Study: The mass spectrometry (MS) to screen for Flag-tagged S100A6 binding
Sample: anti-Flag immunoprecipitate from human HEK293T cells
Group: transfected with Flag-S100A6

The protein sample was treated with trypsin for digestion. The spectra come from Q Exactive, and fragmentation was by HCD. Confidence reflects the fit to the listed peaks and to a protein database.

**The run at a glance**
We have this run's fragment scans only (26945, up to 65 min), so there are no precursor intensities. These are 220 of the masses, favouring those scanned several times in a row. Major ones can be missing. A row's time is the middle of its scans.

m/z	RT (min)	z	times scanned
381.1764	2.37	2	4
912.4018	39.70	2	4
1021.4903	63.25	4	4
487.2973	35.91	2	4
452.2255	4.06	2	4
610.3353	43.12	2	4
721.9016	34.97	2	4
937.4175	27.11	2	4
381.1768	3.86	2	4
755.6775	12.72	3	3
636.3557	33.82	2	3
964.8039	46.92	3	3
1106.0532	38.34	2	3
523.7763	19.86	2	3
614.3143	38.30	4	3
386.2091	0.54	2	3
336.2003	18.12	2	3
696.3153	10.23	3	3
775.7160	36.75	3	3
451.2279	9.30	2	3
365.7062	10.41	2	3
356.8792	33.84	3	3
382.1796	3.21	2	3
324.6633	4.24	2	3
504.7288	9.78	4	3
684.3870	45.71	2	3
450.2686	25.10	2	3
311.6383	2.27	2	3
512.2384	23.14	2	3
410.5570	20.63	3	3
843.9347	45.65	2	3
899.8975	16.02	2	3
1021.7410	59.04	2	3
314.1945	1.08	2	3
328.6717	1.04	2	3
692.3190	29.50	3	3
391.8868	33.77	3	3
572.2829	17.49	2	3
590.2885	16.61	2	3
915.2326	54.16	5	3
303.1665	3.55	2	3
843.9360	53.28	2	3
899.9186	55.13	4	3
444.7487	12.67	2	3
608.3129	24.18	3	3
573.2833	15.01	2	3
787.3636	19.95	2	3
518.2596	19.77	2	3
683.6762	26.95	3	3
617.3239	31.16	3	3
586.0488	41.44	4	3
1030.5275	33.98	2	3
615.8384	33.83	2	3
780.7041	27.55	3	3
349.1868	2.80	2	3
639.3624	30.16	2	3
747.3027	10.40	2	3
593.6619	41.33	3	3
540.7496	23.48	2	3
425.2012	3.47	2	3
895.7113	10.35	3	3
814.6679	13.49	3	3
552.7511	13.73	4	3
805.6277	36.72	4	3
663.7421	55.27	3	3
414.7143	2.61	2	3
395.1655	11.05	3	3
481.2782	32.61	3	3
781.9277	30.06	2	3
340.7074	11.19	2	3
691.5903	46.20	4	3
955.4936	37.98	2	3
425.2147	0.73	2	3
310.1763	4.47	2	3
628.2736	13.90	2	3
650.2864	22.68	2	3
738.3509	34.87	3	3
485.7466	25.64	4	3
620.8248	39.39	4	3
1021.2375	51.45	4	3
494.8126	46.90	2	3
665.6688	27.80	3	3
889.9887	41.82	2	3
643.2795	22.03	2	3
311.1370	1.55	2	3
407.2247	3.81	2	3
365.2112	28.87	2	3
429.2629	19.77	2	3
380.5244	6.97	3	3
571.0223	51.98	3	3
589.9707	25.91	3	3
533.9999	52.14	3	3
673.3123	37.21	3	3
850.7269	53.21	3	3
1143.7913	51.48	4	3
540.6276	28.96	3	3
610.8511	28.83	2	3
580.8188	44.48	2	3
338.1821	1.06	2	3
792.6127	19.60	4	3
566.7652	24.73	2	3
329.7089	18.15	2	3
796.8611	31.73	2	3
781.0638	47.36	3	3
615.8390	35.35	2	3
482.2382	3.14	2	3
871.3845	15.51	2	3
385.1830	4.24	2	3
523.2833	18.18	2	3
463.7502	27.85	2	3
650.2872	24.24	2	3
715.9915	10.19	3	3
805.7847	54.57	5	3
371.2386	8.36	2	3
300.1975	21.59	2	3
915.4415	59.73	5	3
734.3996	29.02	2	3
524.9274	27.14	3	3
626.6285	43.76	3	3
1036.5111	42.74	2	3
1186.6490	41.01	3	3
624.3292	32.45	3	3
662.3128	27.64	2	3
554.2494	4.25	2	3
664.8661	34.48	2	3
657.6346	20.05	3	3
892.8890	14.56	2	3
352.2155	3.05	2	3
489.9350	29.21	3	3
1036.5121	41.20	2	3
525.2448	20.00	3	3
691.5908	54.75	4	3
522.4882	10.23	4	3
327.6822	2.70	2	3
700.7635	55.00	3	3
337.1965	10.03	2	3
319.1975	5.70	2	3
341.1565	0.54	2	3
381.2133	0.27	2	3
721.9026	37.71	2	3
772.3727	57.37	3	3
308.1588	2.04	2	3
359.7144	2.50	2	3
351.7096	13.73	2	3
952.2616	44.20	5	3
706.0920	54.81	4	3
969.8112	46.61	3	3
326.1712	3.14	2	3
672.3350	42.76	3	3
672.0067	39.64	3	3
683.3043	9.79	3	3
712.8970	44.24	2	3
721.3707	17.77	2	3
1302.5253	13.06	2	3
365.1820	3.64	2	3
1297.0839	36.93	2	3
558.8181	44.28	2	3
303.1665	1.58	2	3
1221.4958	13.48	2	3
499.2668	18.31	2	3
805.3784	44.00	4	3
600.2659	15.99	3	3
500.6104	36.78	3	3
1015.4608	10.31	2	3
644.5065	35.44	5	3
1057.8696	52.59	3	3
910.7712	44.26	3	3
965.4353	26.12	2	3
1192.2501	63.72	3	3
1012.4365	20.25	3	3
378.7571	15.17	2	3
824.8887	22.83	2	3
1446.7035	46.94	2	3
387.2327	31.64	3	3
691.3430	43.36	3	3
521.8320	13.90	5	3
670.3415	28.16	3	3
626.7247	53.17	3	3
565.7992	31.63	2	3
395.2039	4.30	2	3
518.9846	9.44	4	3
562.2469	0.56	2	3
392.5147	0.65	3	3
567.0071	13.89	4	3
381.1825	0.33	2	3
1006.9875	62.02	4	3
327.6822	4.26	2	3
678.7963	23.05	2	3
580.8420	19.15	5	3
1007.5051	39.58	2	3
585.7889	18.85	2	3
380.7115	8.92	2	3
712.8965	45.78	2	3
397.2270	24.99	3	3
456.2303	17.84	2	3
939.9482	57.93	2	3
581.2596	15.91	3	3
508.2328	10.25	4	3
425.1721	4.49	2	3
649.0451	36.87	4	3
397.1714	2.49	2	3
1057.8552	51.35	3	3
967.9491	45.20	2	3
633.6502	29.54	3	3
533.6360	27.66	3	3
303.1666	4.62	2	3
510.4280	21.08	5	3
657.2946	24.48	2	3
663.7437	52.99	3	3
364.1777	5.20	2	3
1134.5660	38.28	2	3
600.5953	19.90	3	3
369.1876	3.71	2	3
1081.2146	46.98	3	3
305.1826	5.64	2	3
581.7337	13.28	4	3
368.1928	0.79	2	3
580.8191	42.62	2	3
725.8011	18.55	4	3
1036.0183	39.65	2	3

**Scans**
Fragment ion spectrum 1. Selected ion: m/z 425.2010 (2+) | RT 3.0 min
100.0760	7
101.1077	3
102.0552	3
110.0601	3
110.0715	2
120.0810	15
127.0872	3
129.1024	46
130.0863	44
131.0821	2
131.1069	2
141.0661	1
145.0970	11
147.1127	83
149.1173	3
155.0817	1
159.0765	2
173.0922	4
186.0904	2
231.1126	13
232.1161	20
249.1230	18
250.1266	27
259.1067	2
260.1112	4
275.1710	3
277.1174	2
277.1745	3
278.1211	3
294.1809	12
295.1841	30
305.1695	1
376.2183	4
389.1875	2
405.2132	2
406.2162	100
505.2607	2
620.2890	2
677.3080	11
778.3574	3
Matched peaks: 147.1127 = y1 | 275.1710 = y3 | 376.2183 = y4 | 505.2607 = y5 | 620.2890 = y6 | 677.3080 = y7 | 778.3574 = y8 | 173.0922 = b2 | 129.1024 = y1-H2O | 130.0863 = y1-NH3 | 155.0817 = b2-H2O | 145.0970 = a2 | 101.1077 = K immonium | 102.0552 = E immonium
Best candidate: ATGDETGAK (prob. 0.99)

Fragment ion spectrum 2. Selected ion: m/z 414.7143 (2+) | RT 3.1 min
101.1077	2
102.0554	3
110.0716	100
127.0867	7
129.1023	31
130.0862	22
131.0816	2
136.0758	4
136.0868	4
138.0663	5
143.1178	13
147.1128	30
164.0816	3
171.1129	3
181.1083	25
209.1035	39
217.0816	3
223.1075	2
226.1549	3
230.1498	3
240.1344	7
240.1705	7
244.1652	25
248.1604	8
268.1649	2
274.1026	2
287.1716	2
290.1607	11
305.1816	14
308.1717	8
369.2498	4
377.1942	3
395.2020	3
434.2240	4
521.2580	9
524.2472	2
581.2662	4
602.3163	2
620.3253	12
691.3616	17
Matched peaks: 147.1128 = y1 | 248.1604 = y2 | 305.1816 = y3 | 434.2240 = y4 | 521.2580 = y5 | 620.3253 = y6 | 691.3616 = y7 | 209.1035 = b2 | 308.1717 = b3 | 395.2020 = b4 | 524.2472 = b5 | 581.2662 = b6 | 129.1023 = y1-H2O | 130.0862 = y1-NH3 | 230.1498 = y2-H2O | 287.1716 = y3-H2O | 602.3163 = y6-H2O | 290.1607 = b3-H2O | 377.1942 = b4-H2O | 181.1083 = a2 | 143.1178 = internal AV-CO | 171.1129 = internal AV | 217.0816 = internal SE | 274.1026 = internal SEG | 101.1077 = K immonium | 102.0554 = E immonium | 110.0716 = H immonium
Best candidate: HAVSEGTK (prob. 0.99)

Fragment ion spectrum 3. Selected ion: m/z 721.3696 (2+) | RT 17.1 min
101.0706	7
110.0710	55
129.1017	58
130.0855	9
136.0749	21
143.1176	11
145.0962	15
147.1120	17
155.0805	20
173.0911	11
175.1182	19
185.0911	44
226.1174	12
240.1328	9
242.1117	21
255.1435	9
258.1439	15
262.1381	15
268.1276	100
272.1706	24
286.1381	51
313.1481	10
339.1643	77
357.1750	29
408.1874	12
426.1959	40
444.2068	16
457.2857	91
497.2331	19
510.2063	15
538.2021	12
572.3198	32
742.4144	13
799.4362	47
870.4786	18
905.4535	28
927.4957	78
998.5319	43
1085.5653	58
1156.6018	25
Matched peaks: 175.1182 = y1 | 272.1706 = y2 | 457.2857 = y4 | 742.4144 = y7 | 799.4362 = y8 | 870.4786 = y9 | 927.4957 = y10 | 998.5319 = y11 | 1085.5653 = y12 | 1156.6018 = y13 | 185.0911 = b2 | 286.1381 = b3 | 357.1750 = b4 | 444.2068 = b5 | 255.1435 = y2-NH3 | 268.1276 = b3-H2O | 339.1643 = b4-H2O | 426.1959 = b5-H2O | 497.2331 = b6-H2O | 258.1439 = a3 | 145.0962 = internal AT-CO | 155.0805 = internal AT-H2O | 173.0911 = internal AT
Best candidate: (+42.01)-AATASAGAGGIDGKPR (prob. 0.99)

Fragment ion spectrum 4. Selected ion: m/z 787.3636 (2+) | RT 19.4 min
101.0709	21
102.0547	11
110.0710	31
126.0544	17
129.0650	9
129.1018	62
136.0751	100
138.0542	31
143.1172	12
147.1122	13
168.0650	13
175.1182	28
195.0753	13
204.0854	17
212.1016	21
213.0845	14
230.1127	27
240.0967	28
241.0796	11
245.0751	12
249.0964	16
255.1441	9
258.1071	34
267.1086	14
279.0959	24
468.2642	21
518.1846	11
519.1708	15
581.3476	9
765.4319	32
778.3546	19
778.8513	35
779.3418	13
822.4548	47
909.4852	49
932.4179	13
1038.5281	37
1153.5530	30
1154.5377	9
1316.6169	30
Matched peaks: 175.1182 = y1 | 468.2642 = y3 | 581.3476 = y4 | 765.4319 = y6 | 822.4548 = y7 | 909.4852 = y8 | 1038.5281 = y9 | 1153.5530 = y10 | 1316.6169 = y11 | 258.1071 = b2 | 240.0967 = b2-H2O | 241.0796 = b2-NH3 | 518.1846 = b4-H2O | 519.1708 = b4-NH3 | 101.0709 = a1 | 230.1127 = a2 | 778.3546 = precursor-H2O++ | 778.8513 = precursor-NH3++ | 245.0751 = internal DE | 279.0959 = internal YD | 102.0547 = E immonium | 110.0710 = H immonium | 136.0751 = Y immonium
Best candidate: QEYDESGPSIVH(+57.02)R (prob. 0.75)

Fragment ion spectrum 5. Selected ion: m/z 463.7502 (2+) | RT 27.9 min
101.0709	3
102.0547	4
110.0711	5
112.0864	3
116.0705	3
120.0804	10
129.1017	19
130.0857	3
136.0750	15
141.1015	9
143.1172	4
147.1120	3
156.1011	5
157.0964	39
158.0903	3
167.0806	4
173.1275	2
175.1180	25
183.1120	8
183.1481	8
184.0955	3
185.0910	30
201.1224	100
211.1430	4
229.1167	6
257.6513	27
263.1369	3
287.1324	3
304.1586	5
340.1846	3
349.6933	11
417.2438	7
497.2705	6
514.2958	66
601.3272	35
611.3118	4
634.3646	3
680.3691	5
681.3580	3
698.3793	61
Matched peaks: 175.1180 = y1 | 304.1586 = y2 | 417.2438 = y3 | 514.2958 = y4 | 257.6513 = y4++ | 601.3272 = y5 | 698.3793 = y6 | 349.6933 = y6++ | 229.1167 = b2 | 158.0903 = y1-NH3 | 287.1324 = y2-NH3 | 497.2705 = y4-NH3 | 680.3691 = y6-H2O | 681.3580 = y6-NH3 | 201.1224 = a2 | 157.0964 = internal PS-CO | 167.0806 = internal PS-H2O | 183.1481 = internal LP-CO | 185.0910 = internal PS | 211.1430 = internal LP | 340.1846 = internal PIE | 102.0547 = E immonium | 112.0864 = R-NH3 immonium
Best candidate: DLPSPIER (prob. 0.99)

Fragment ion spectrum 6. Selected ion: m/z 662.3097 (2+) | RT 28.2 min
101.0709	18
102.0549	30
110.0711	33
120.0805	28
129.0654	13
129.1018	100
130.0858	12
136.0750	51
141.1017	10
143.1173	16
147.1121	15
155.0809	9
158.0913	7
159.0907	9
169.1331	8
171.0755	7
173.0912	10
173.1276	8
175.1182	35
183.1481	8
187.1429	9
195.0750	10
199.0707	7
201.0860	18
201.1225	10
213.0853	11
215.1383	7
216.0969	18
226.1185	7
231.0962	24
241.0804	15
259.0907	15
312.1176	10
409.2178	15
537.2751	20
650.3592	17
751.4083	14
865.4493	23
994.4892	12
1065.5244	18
Matched peaks: 175.1182 = y1 | 409.2178 = y3 | 537.2751 = y4 | 650.3592 = y5 | 751.4083 = y6 | 865.4493 = y7 | 994.4892 = y8 | 1065.5244 = y9 | 259.0907 = b2 | 158.0913 = y1-NH3 | 241.0804 = b2-H2O | 312.1176 = b3-H2O | 102.0549 = a1 | 231.0962 = a2 | 173.0912 = internal EA-CO | 187.1429 = internal TL-CO | 201.0860 = internal EA | 215.1383 = internal TL | 216.0969 = internal NT | 101.0709 = Q immonium | 120.0805 = F immonium
Best candidate: EEAENTLQSFR (prob. 0.99)

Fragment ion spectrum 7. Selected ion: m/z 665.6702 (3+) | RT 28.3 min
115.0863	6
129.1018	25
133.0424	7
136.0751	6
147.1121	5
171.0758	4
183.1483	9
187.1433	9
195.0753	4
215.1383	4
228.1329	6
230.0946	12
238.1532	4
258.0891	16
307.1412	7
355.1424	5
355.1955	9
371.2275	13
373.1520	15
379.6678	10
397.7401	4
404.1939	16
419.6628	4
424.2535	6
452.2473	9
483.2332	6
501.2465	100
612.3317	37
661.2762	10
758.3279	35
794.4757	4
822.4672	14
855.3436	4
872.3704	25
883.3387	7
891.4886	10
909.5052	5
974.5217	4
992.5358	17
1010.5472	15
Matched peaks: 147.1121 = y1 | 307.1412 = y2 | 404.1939 = y3 | 501.2465 = y4 | 661.2762 = y5 | 758.3279 = y6 | 379.6678 = y6++ | 872.3704 = y7 | 371.2275 = b3 | 612.3317 = b6 | 355.1955 = b7++ | 822.4672 = b8 | 909.5052 = b9 | 1010.5472 = b10 | 129.1018 = y1-H2O | 483.2332 = y4-H2O | 855.3436 = y7-NH3 | 891.4886 = b9-H2O | 992.5358 = b10-H2O | 794.4757 = a8 | 187.1433 = internal TI-CO | 215.1383 = internal TI | 228.1329 = internal IN | 230.0946 = internal PC(+57.02)-CO | 258.0891 = internal PC(+57.02) | 355.1424 = internal PC(+57.02)P | 452.2473 = internal PSGPI | 133.0424 = C(cam) immonium
Best candidate: KLEPSGPISTINPC(+57.02)PPC(+57.02)K (prob. 0.99)

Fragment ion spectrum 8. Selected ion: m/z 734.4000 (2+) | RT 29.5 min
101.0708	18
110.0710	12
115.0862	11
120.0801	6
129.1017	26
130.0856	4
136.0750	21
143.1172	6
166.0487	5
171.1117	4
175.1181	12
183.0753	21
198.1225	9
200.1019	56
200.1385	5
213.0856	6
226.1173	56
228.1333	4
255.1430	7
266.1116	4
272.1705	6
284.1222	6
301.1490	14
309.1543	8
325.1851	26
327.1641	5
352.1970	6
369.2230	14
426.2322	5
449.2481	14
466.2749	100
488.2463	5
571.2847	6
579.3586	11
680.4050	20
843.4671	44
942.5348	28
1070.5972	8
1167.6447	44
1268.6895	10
Matched peaks: 175.1181 = y1 | 272.1705 = y2 | 369.2230 = y3 | 466.2749 = y4 | 579.3586 = y5 | 680.4050 = y6 | 843.4671 = y7 | 942.5348 = y8 | 1070.5972 = y9 | 1167.6447 = y10 | 1268.6895 = y11 | 200.1019 = b2 | 301.1490 = b3 | 255.1430 = y2-NH3 | 352.1970 = y3-NH3 | 449.2481 = y4-NH3 | 183.0753 = b2-NH3 | 284.1222 = b3-NH3 | 198.1225 = internal PQ-CO | 200.1385 = internal QV-CO | 226.1173 = internal PQ | 228.1333 = internal QV | 309.1543 = internal QTP-H2O | 325.1851 = internal PQV | 327.1641 = internal QTP | 426.2322 = internal TPQV | 488.2463 = internal PQVY | 101.0708 = Q immonium | 136.0750 = Y immonium
Best candidate: AQTPQVYTIPPPR (prob. 0.99)

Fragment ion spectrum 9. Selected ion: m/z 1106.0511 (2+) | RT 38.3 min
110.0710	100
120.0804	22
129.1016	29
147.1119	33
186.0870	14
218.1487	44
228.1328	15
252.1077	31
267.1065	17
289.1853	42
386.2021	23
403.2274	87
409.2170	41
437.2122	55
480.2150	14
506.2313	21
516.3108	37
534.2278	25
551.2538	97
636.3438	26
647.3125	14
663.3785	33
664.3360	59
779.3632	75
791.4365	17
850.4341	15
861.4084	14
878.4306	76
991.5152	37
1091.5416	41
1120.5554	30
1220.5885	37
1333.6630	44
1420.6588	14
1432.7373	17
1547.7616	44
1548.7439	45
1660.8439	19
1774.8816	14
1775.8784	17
Matched peaks: 147.1119 = y1 | 218.1487 = y2 | 289.1853 = y3 | 403.2274 = y4 | 516.3108 = y5 | 663.3785 = y6 | 791.4365 = y7 | 1091.5416 = y10 | 1220.5885 = y11 | 1333.6630 = y12 | 1432.7373 = y13 | 1547.7616 = y14 | 1660.8439 = y15 | 1774.8816 = y16 | 437.2122 = b4 | 551.2538 = b5 | 664.3360 = b6 | 779.3632 = b7 | 878.4306 = b8 | 991.5152 = b9 | 1120.5554 = b10 | 1420.6588 = b13 | 129.1016 = y1-H2O | 386.2021 = y4-NH3 | 534.2278 = b5-NH3 | 647.3125 = b6-NH3 | 861.4084 = b8-NH3 | 409.2170 = a4 | 636.3438 = a6 | 850.4341 = a8 | 186.0870 = internal NA | 228.1328 = internal NI | 252.1077 = internal HN | 267.1065 = internal EH | 480.2150 = internal HNID | 110.0710 = H immonium | 120.0804 = F immonium | 1775.8784 = y16 isotope
Best candidate: LGEHNIDVLEGNEQFINAAK (prob. 0.99)

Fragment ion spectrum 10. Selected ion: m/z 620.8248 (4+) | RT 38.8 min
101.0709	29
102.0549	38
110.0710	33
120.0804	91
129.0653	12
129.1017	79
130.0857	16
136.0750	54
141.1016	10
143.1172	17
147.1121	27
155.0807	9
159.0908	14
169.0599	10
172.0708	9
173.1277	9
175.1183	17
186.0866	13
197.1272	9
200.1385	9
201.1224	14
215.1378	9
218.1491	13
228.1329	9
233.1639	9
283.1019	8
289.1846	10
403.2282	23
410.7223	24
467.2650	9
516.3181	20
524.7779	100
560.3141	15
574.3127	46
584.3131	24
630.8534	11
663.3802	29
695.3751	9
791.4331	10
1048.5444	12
Matched peaks: 147.1121 = y1 | 218.1491 = y2 | 289.1846 = y3 | 403.2282 = y4 | 663.3802 = y6 | 791.4331 = y7 | 1048.5444 = b9 | 524.7779 = b9++ | 574.3127 = b10++ | 630.8534 = b11++ | 695.3751 = b12++ | 129.1017 = y1-H2O | 130.0857 = y1-NH3 | 200.1385 = y2-H2O | 201.1224 = y2-NH3 | 120.0804 = b2-NH3++ | 172.0708 = internal GN | 186.0866 = internal NA | 228.1329 = internal NI | 101.0709 = Q immonium | 102.0549 = E immonium | 110.0710 = H immonium
Best candidate: VRLGEHNIEVLEGNEQFINAAK (prob. 0.99)

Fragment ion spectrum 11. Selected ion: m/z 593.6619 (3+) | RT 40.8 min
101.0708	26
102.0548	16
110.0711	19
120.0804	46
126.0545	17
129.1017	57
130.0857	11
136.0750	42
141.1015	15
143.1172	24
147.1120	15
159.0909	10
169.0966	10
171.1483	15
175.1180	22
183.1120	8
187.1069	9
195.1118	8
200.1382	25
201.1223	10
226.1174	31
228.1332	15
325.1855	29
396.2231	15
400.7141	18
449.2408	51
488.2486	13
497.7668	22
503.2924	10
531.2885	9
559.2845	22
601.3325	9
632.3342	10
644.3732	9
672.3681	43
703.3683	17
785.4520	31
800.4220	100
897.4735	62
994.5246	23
Matched peaks: 175.1180 = y1 | 503.2924 = y4 | 632.3342 = y5 | 703.3683 = y6 | 800.4220 = y7 | 400.7141 = y7++ | 897.4735 = y8 | 449.2408 = y8++ | 994.5246 = y9 | 497.7668 = y9++ | 169.0966 = b2 | 396.2231 = b4 | 559.2845 = b5 | 672.3681 = b6 | 785.4520 = b7 | 141.1015 = a2 | 531.2885 = a5 | 644.3732 = a6 | 183.1120 = internal LS-H2O | 195.1118 = internal PP | 200.1382 = internal QV-CO | 201.1223 = internal LS | 226.1174 = internal PQ | 228.1332 = internal QV | 325.1855 = internal PQV | 488.2486 = internal PQVY | 601.3325 = internal PQVYI | 101.0708 = Q immonium | 102.0548 = E immonium | 136.0750 = Y immonium
Best candidate: APQVYILPPPAEQLSR (prob. 0.99)

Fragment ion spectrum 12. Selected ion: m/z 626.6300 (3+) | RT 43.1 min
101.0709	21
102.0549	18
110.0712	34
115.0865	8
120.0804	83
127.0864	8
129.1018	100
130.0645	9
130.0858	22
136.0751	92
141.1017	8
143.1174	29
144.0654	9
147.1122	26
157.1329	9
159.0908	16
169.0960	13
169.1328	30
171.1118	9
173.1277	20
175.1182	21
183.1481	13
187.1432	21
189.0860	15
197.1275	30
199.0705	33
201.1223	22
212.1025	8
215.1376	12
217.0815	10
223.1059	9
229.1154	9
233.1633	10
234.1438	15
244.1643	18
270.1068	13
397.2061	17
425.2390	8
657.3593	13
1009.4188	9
Matched peaks: 147.1122 = y1 | 234.1438 = y2 | 397.2061 = y3 | 657.3593 = y5 | 217.0815 = b2 | 129.1018 = y1-H2O | 130.0858 = y1-NH3 | 199.0705 = b2-H2O | 270.1068 = b3-H2O | 189.0860 = a2 | 425.2390 = internal PVLD | 120.0804 = F immonium | 136.0751 = Y immonium
Best candidate: DTAPVLDSDGSYFIYSK (prob. 0.90)

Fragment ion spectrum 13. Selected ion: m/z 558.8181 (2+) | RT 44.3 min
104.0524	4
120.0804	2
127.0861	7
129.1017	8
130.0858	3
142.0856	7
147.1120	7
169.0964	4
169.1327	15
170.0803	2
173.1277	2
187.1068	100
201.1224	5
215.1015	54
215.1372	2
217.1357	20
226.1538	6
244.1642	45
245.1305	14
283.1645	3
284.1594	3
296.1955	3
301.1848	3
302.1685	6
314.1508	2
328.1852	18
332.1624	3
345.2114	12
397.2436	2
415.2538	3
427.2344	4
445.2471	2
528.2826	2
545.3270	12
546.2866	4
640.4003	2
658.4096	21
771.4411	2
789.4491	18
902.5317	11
Matched peaks: 147.1120 = y1 | 244.1642 = y2 | 345.2114 = y3 | 545.3270 = y5 | 658.4096 = y6 | 789.4491 = y7 | 902.5317 = y8 | 215.1015 = b2 | 328.1852 = b3 | 129.1017 = y1-H2O | 130.0858 = y1-NH3 | 226.1538 = y2-H2O | 640.4003 = y6-H2O | 771.4411 = y7-H2O | 187.1068 = a2 | 173.1277 = internal IS-CO | 201.1224 = internal IS | 215.1372 = internal LT | 217.1357 = internal LM-CO | 245.1305 = internal LM | 284.1594 = internal SLT-H2O | 302.1685 = internal SLT | 314.1508 = internal MIS-H2O | 332.1624 = internal MIS | 415.2538 = internal ISLT | 445.2471 = internal LMIS | 104.0524 = M immonium
Best candidate: DVLMISLTPK (prob. 0.99)

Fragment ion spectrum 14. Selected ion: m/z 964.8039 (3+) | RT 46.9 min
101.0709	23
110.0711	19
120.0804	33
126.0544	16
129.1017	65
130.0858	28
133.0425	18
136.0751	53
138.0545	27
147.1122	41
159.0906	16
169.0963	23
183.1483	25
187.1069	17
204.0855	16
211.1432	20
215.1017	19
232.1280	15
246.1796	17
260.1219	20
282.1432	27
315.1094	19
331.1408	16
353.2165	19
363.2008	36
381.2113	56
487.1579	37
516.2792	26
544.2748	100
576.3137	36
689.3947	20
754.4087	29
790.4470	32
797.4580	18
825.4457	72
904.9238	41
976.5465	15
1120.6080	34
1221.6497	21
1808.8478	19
Matched peaks: no ion series assigned
Best candidate: none found

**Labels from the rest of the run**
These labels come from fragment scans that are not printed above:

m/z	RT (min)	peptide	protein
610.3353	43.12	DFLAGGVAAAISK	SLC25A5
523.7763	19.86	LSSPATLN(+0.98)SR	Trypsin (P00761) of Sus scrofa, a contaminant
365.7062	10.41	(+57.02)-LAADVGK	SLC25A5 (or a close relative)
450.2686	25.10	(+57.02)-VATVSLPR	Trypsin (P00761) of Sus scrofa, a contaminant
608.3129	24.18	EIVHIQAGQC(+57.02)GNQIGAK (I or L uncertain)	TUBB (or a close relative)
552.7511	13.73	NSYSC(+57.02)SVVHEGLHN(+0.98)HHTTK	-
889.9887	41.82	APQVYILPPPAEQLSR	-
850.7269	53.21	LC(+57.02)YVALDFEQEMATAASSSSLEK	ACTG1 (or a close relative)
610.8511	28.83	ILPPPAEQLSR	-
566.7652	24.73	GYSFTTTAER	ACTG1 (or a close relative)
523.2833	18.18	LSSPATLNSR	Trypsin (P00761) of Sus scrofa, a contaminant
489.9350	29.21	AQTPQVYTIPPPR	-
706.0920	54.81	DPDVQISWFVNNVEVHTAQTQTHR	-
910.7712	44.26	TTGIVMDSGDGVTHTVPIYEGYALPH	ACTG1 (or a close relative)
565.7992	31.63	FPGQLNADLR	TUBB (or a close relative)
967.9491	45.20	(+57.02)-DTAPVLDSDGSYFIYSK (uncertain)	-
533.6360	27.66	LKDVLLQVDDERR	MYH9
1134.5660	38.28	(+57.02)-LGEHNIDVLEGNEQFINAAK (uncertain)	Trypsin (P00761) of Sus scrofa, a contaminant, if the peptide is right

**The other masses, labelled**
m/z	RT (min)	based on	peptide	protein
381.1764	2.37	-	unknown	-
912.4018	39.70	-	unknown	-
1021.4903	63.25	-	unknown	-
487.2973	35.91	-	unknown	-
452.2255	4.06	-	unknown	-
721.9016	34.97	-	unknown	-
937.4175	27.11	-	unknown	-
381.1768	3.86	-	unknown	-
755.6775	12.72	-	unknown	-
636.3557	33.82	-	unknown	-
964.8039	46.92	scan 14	unknown	-
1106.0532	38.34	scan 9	LGEHNIDVLEGNEQFINAAK	Trypsin (P00761) of Sus scrofa, a contaminant
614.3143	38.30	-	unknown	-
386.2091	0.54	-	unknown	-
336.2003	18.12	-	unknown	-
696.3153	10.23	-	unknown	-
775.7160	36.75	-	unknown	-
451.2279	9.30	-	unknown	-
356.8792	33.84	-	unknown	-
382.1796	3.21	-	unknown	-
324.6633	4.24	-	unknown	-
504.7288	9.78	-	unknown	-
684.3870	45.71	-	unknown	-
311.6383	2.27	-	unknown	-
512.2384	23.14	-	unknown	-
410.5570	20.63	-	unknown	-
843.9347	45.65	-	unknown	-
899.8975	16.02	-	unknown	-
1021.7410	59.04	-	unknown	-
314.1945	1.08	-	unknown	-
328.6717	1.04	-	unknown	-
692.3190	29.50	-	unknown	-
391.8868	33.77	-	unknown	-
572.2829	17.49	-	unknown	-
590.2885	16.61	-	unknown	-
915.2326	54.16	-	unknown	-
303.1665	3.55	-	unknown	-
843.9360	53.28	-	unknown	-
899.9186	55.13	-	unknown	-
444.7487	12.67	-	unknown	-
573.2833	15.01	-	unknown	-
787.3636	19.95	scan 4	QEYDESGPSIVH(+57.02)R (uncertain)	ACTG1 (or a close relative), if the peptide is right
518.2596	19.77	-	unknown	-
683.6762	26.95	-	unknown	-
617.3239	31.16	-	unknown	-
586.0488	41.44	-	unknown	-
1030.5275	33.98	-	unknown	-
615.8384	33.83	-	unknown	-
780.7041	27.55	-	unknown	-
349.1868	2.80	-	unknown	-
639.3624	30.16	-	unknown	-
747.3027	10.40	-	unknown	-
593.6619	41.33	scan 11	APQVYILPPPAEQLSR	-
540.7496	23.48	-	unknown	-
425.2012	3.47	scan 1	ATGDETGAK	RPS3A
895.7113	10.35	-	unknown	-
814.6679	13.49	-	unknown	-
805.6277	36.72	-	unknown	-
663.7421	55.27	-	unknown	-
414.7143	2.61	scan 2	HAVSEGTK	H2BC5 (or a close relative)
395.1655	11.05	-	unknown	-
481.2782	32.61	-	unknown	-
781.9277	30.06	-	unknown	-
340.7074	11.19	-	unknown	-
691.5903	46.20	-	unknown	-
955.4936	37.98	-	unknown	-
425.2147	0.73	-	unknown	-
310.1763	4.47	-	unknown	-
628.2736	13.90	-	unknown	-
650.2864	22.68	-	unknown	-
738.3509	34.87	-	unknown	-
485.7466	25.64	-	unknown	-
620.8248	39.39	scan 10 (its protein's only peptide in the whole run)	VRLGEHNIEVLEGNEQFINAAK	PRSS1 (or a close relative) (rests on one peptide)
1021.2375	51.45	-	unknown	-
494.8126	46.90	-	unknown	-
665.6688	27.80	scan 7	KLEPSGPISTINPC(+57.02)PPC(+57.02)K	-
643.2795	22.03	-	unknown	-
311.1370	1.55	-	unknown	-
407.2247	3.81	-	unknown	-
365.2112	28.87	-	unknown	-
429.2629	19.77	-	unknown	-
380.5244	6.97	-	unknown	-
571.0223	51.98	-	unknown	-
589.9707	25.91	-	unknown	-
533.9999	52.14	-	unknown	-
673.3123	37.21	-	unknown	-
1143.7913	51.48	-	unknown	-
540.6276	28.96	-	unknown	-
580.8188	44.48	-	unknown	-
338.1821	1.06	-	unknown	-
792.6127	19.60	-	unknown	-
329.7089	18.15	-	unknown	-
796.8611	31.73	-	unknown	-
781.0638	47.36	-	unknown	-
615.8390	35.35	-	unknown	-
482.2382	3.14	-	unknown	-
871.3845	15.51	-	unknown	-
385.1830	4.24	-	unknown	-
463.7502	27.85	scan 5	DLPSPIER	-
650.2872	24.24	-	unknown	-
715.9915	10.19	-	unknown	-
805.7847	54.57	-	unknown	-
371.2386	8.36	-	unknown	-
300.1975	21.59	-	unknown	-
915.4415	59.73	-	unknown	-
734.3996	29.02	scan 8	AQTPQVYTIPPPR	-
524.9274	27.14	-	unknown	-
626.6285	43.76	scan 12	DTAPVLDSDGSYFIYSK	-
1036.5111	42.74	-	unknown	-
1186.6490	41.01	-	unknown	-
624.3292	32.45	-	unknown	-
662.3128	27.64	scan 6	EEAENTLQSFR	VIM
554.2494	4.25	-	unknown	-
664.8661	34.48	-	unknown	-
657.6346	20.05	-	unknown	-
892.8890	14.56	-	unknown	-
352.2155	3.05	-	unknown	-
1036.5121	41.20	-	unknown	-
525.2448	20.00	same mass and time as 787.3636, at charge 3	QEYDESGPSIVH(+57.02)R (uncertain)	ACTG1 (or a close relative), if the peptide is right
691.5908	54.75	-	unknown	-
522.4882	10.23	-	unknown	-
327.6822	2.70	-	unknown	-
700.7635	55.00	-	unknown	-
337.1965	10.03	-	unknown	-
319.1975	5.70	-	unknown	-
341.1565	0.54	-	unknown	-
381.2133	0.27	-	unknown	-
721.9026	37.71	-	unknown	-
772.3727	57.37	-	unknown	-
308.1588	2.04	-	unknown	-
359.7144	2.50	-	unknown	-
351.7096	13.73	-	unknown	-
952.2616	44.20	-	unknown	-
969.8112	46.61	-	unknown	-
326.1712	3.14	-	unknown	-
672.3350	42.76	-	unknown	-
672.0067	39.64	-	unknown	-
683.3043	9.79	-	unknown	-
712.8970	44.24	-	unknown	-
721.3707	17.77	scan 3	(+42.01)-AATASAGAGGIDGKPR	SLC25A11
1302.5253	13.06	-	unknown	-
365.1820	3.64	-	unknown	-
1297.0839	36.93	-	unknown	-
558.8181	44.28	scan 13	DVLMISLTPK	-
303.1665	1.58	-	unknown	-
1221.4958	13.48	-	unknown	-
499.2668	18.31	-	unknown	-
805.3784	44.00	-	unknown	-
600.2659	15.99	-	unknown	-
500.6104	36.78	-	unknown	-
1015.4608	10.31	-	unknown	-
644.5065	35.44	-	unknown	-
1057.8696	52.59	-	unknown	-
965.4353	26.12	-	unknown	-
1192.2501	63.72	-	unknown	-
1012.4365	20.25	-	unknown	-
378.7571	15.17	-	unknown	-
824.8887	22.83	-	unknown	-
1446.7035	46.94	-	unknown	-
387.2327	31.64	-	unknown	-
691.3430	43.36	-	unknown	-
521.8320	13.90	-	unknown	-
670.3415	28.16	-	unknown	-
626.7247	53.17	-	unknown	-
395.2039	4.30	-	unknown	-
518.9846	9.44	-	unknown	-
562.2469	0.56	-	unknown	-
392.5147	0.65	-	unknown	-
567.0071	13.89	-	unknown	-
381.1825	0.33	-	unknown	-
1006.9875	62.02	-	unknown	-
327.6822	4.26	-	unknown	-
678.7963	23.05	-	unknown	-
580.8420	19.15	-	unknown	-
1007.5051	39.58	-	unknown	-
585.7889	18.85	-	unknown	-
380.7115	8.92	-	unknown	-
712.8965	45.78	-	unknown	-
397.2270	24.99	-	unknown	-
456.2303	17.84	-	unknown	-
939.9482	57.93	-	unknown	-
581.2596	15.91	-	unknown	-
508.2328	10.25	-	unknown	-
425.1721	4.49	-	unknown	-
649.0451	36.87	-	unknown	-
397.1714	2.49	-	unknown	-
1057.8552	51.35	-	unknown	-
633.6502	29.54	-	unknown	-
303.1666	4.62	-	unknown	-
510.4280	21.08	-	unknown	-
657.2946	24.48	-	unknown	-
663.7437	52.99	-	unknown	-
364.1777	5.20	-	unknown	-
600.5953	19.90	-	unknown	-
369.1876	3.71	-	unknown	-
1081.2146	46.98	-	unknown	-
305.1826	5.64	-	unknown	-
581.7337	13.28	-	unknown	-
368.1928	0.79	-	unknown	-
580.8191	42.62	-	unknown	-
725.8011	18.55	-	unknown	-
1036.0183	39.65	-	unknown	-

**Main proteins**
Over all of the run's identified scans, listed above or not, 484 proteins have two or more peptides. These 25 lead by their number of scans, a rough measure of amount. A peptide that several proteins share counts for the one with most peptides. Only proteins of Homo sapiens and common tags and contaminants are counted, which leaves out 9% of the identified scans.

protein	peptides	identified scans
Myosin-9 (MYH9, P35579)	72	106
Trypsin (P00761, Sus scrofa), a common contaminant	29	102
Actin, cytoplasmic 2 (ACTG1, P63261)	29	88
Tubulin beta chain (TUBB, P07437)	25	72
Myosin-10 (MYH10, P35580)	47	67
Keratin, type II cytoskeletal 1 (KRT1, P04264), a common contaminant	29	47
ADP/ATP translocase 2 (SLC25A5, P05141)	17	47
ATP synthase F(1) complex subunit alpha, mitochondrial (ATP5F1A, P25705)	24	44
Tubulin alpha-1A chain (TUBA1A, Q71U36) (or a close relative)	22	43
Elongation factor Tu, mitochondrial (TUFM, P49411)	23	42
Albumin (ALB, P02769, Bos taurus), a common contaminant	30	41
DNA-dependent protein kinase catalytic subunit (PRKDC, P78527)	33	37
ATPase family AAA domain-containing protein 3A (ATAD3A, Q9NVI7)	26	37
Keratin, type I cytoskeletal 10 (KRT10, P13645), a common contaminant	21	36
Keratin, type I cytoskeletal 9 (KRT9, P35527), a common contaminant	24	34
MICOS complex subunit MIC60 (IMMT, Q16891)	22	34
60 kDa heat shock protein, mitochondrial (HSPD1, P10809)	23	33
Vimentin (VIM, P08670)	21	32
Leucine-rich PPR motif-containing protein, mitochondrial (LRPPRC, P42704)	26	29
Sodium/potassium-transporting ATPase subunit alpha-1 (ATP1A1, P05023)	23	29
Heterogeneous nuclear ribonucleoprotein M (HNRNPM, P52272)	21	29
ATP synthase F(1) complex subunit beta, mitochondrial (ATP5F1B, P06576)	18	29
Elongation factor 1-alpha 1 (EEF1A1, P68104) (or a close relative)	17	29
Histone H2B type 1-D (H2BC5, P58876) (or a close relative)	7	23
Heat shock protein HSP 90-beta (HSP90AB1, P08238)	17	21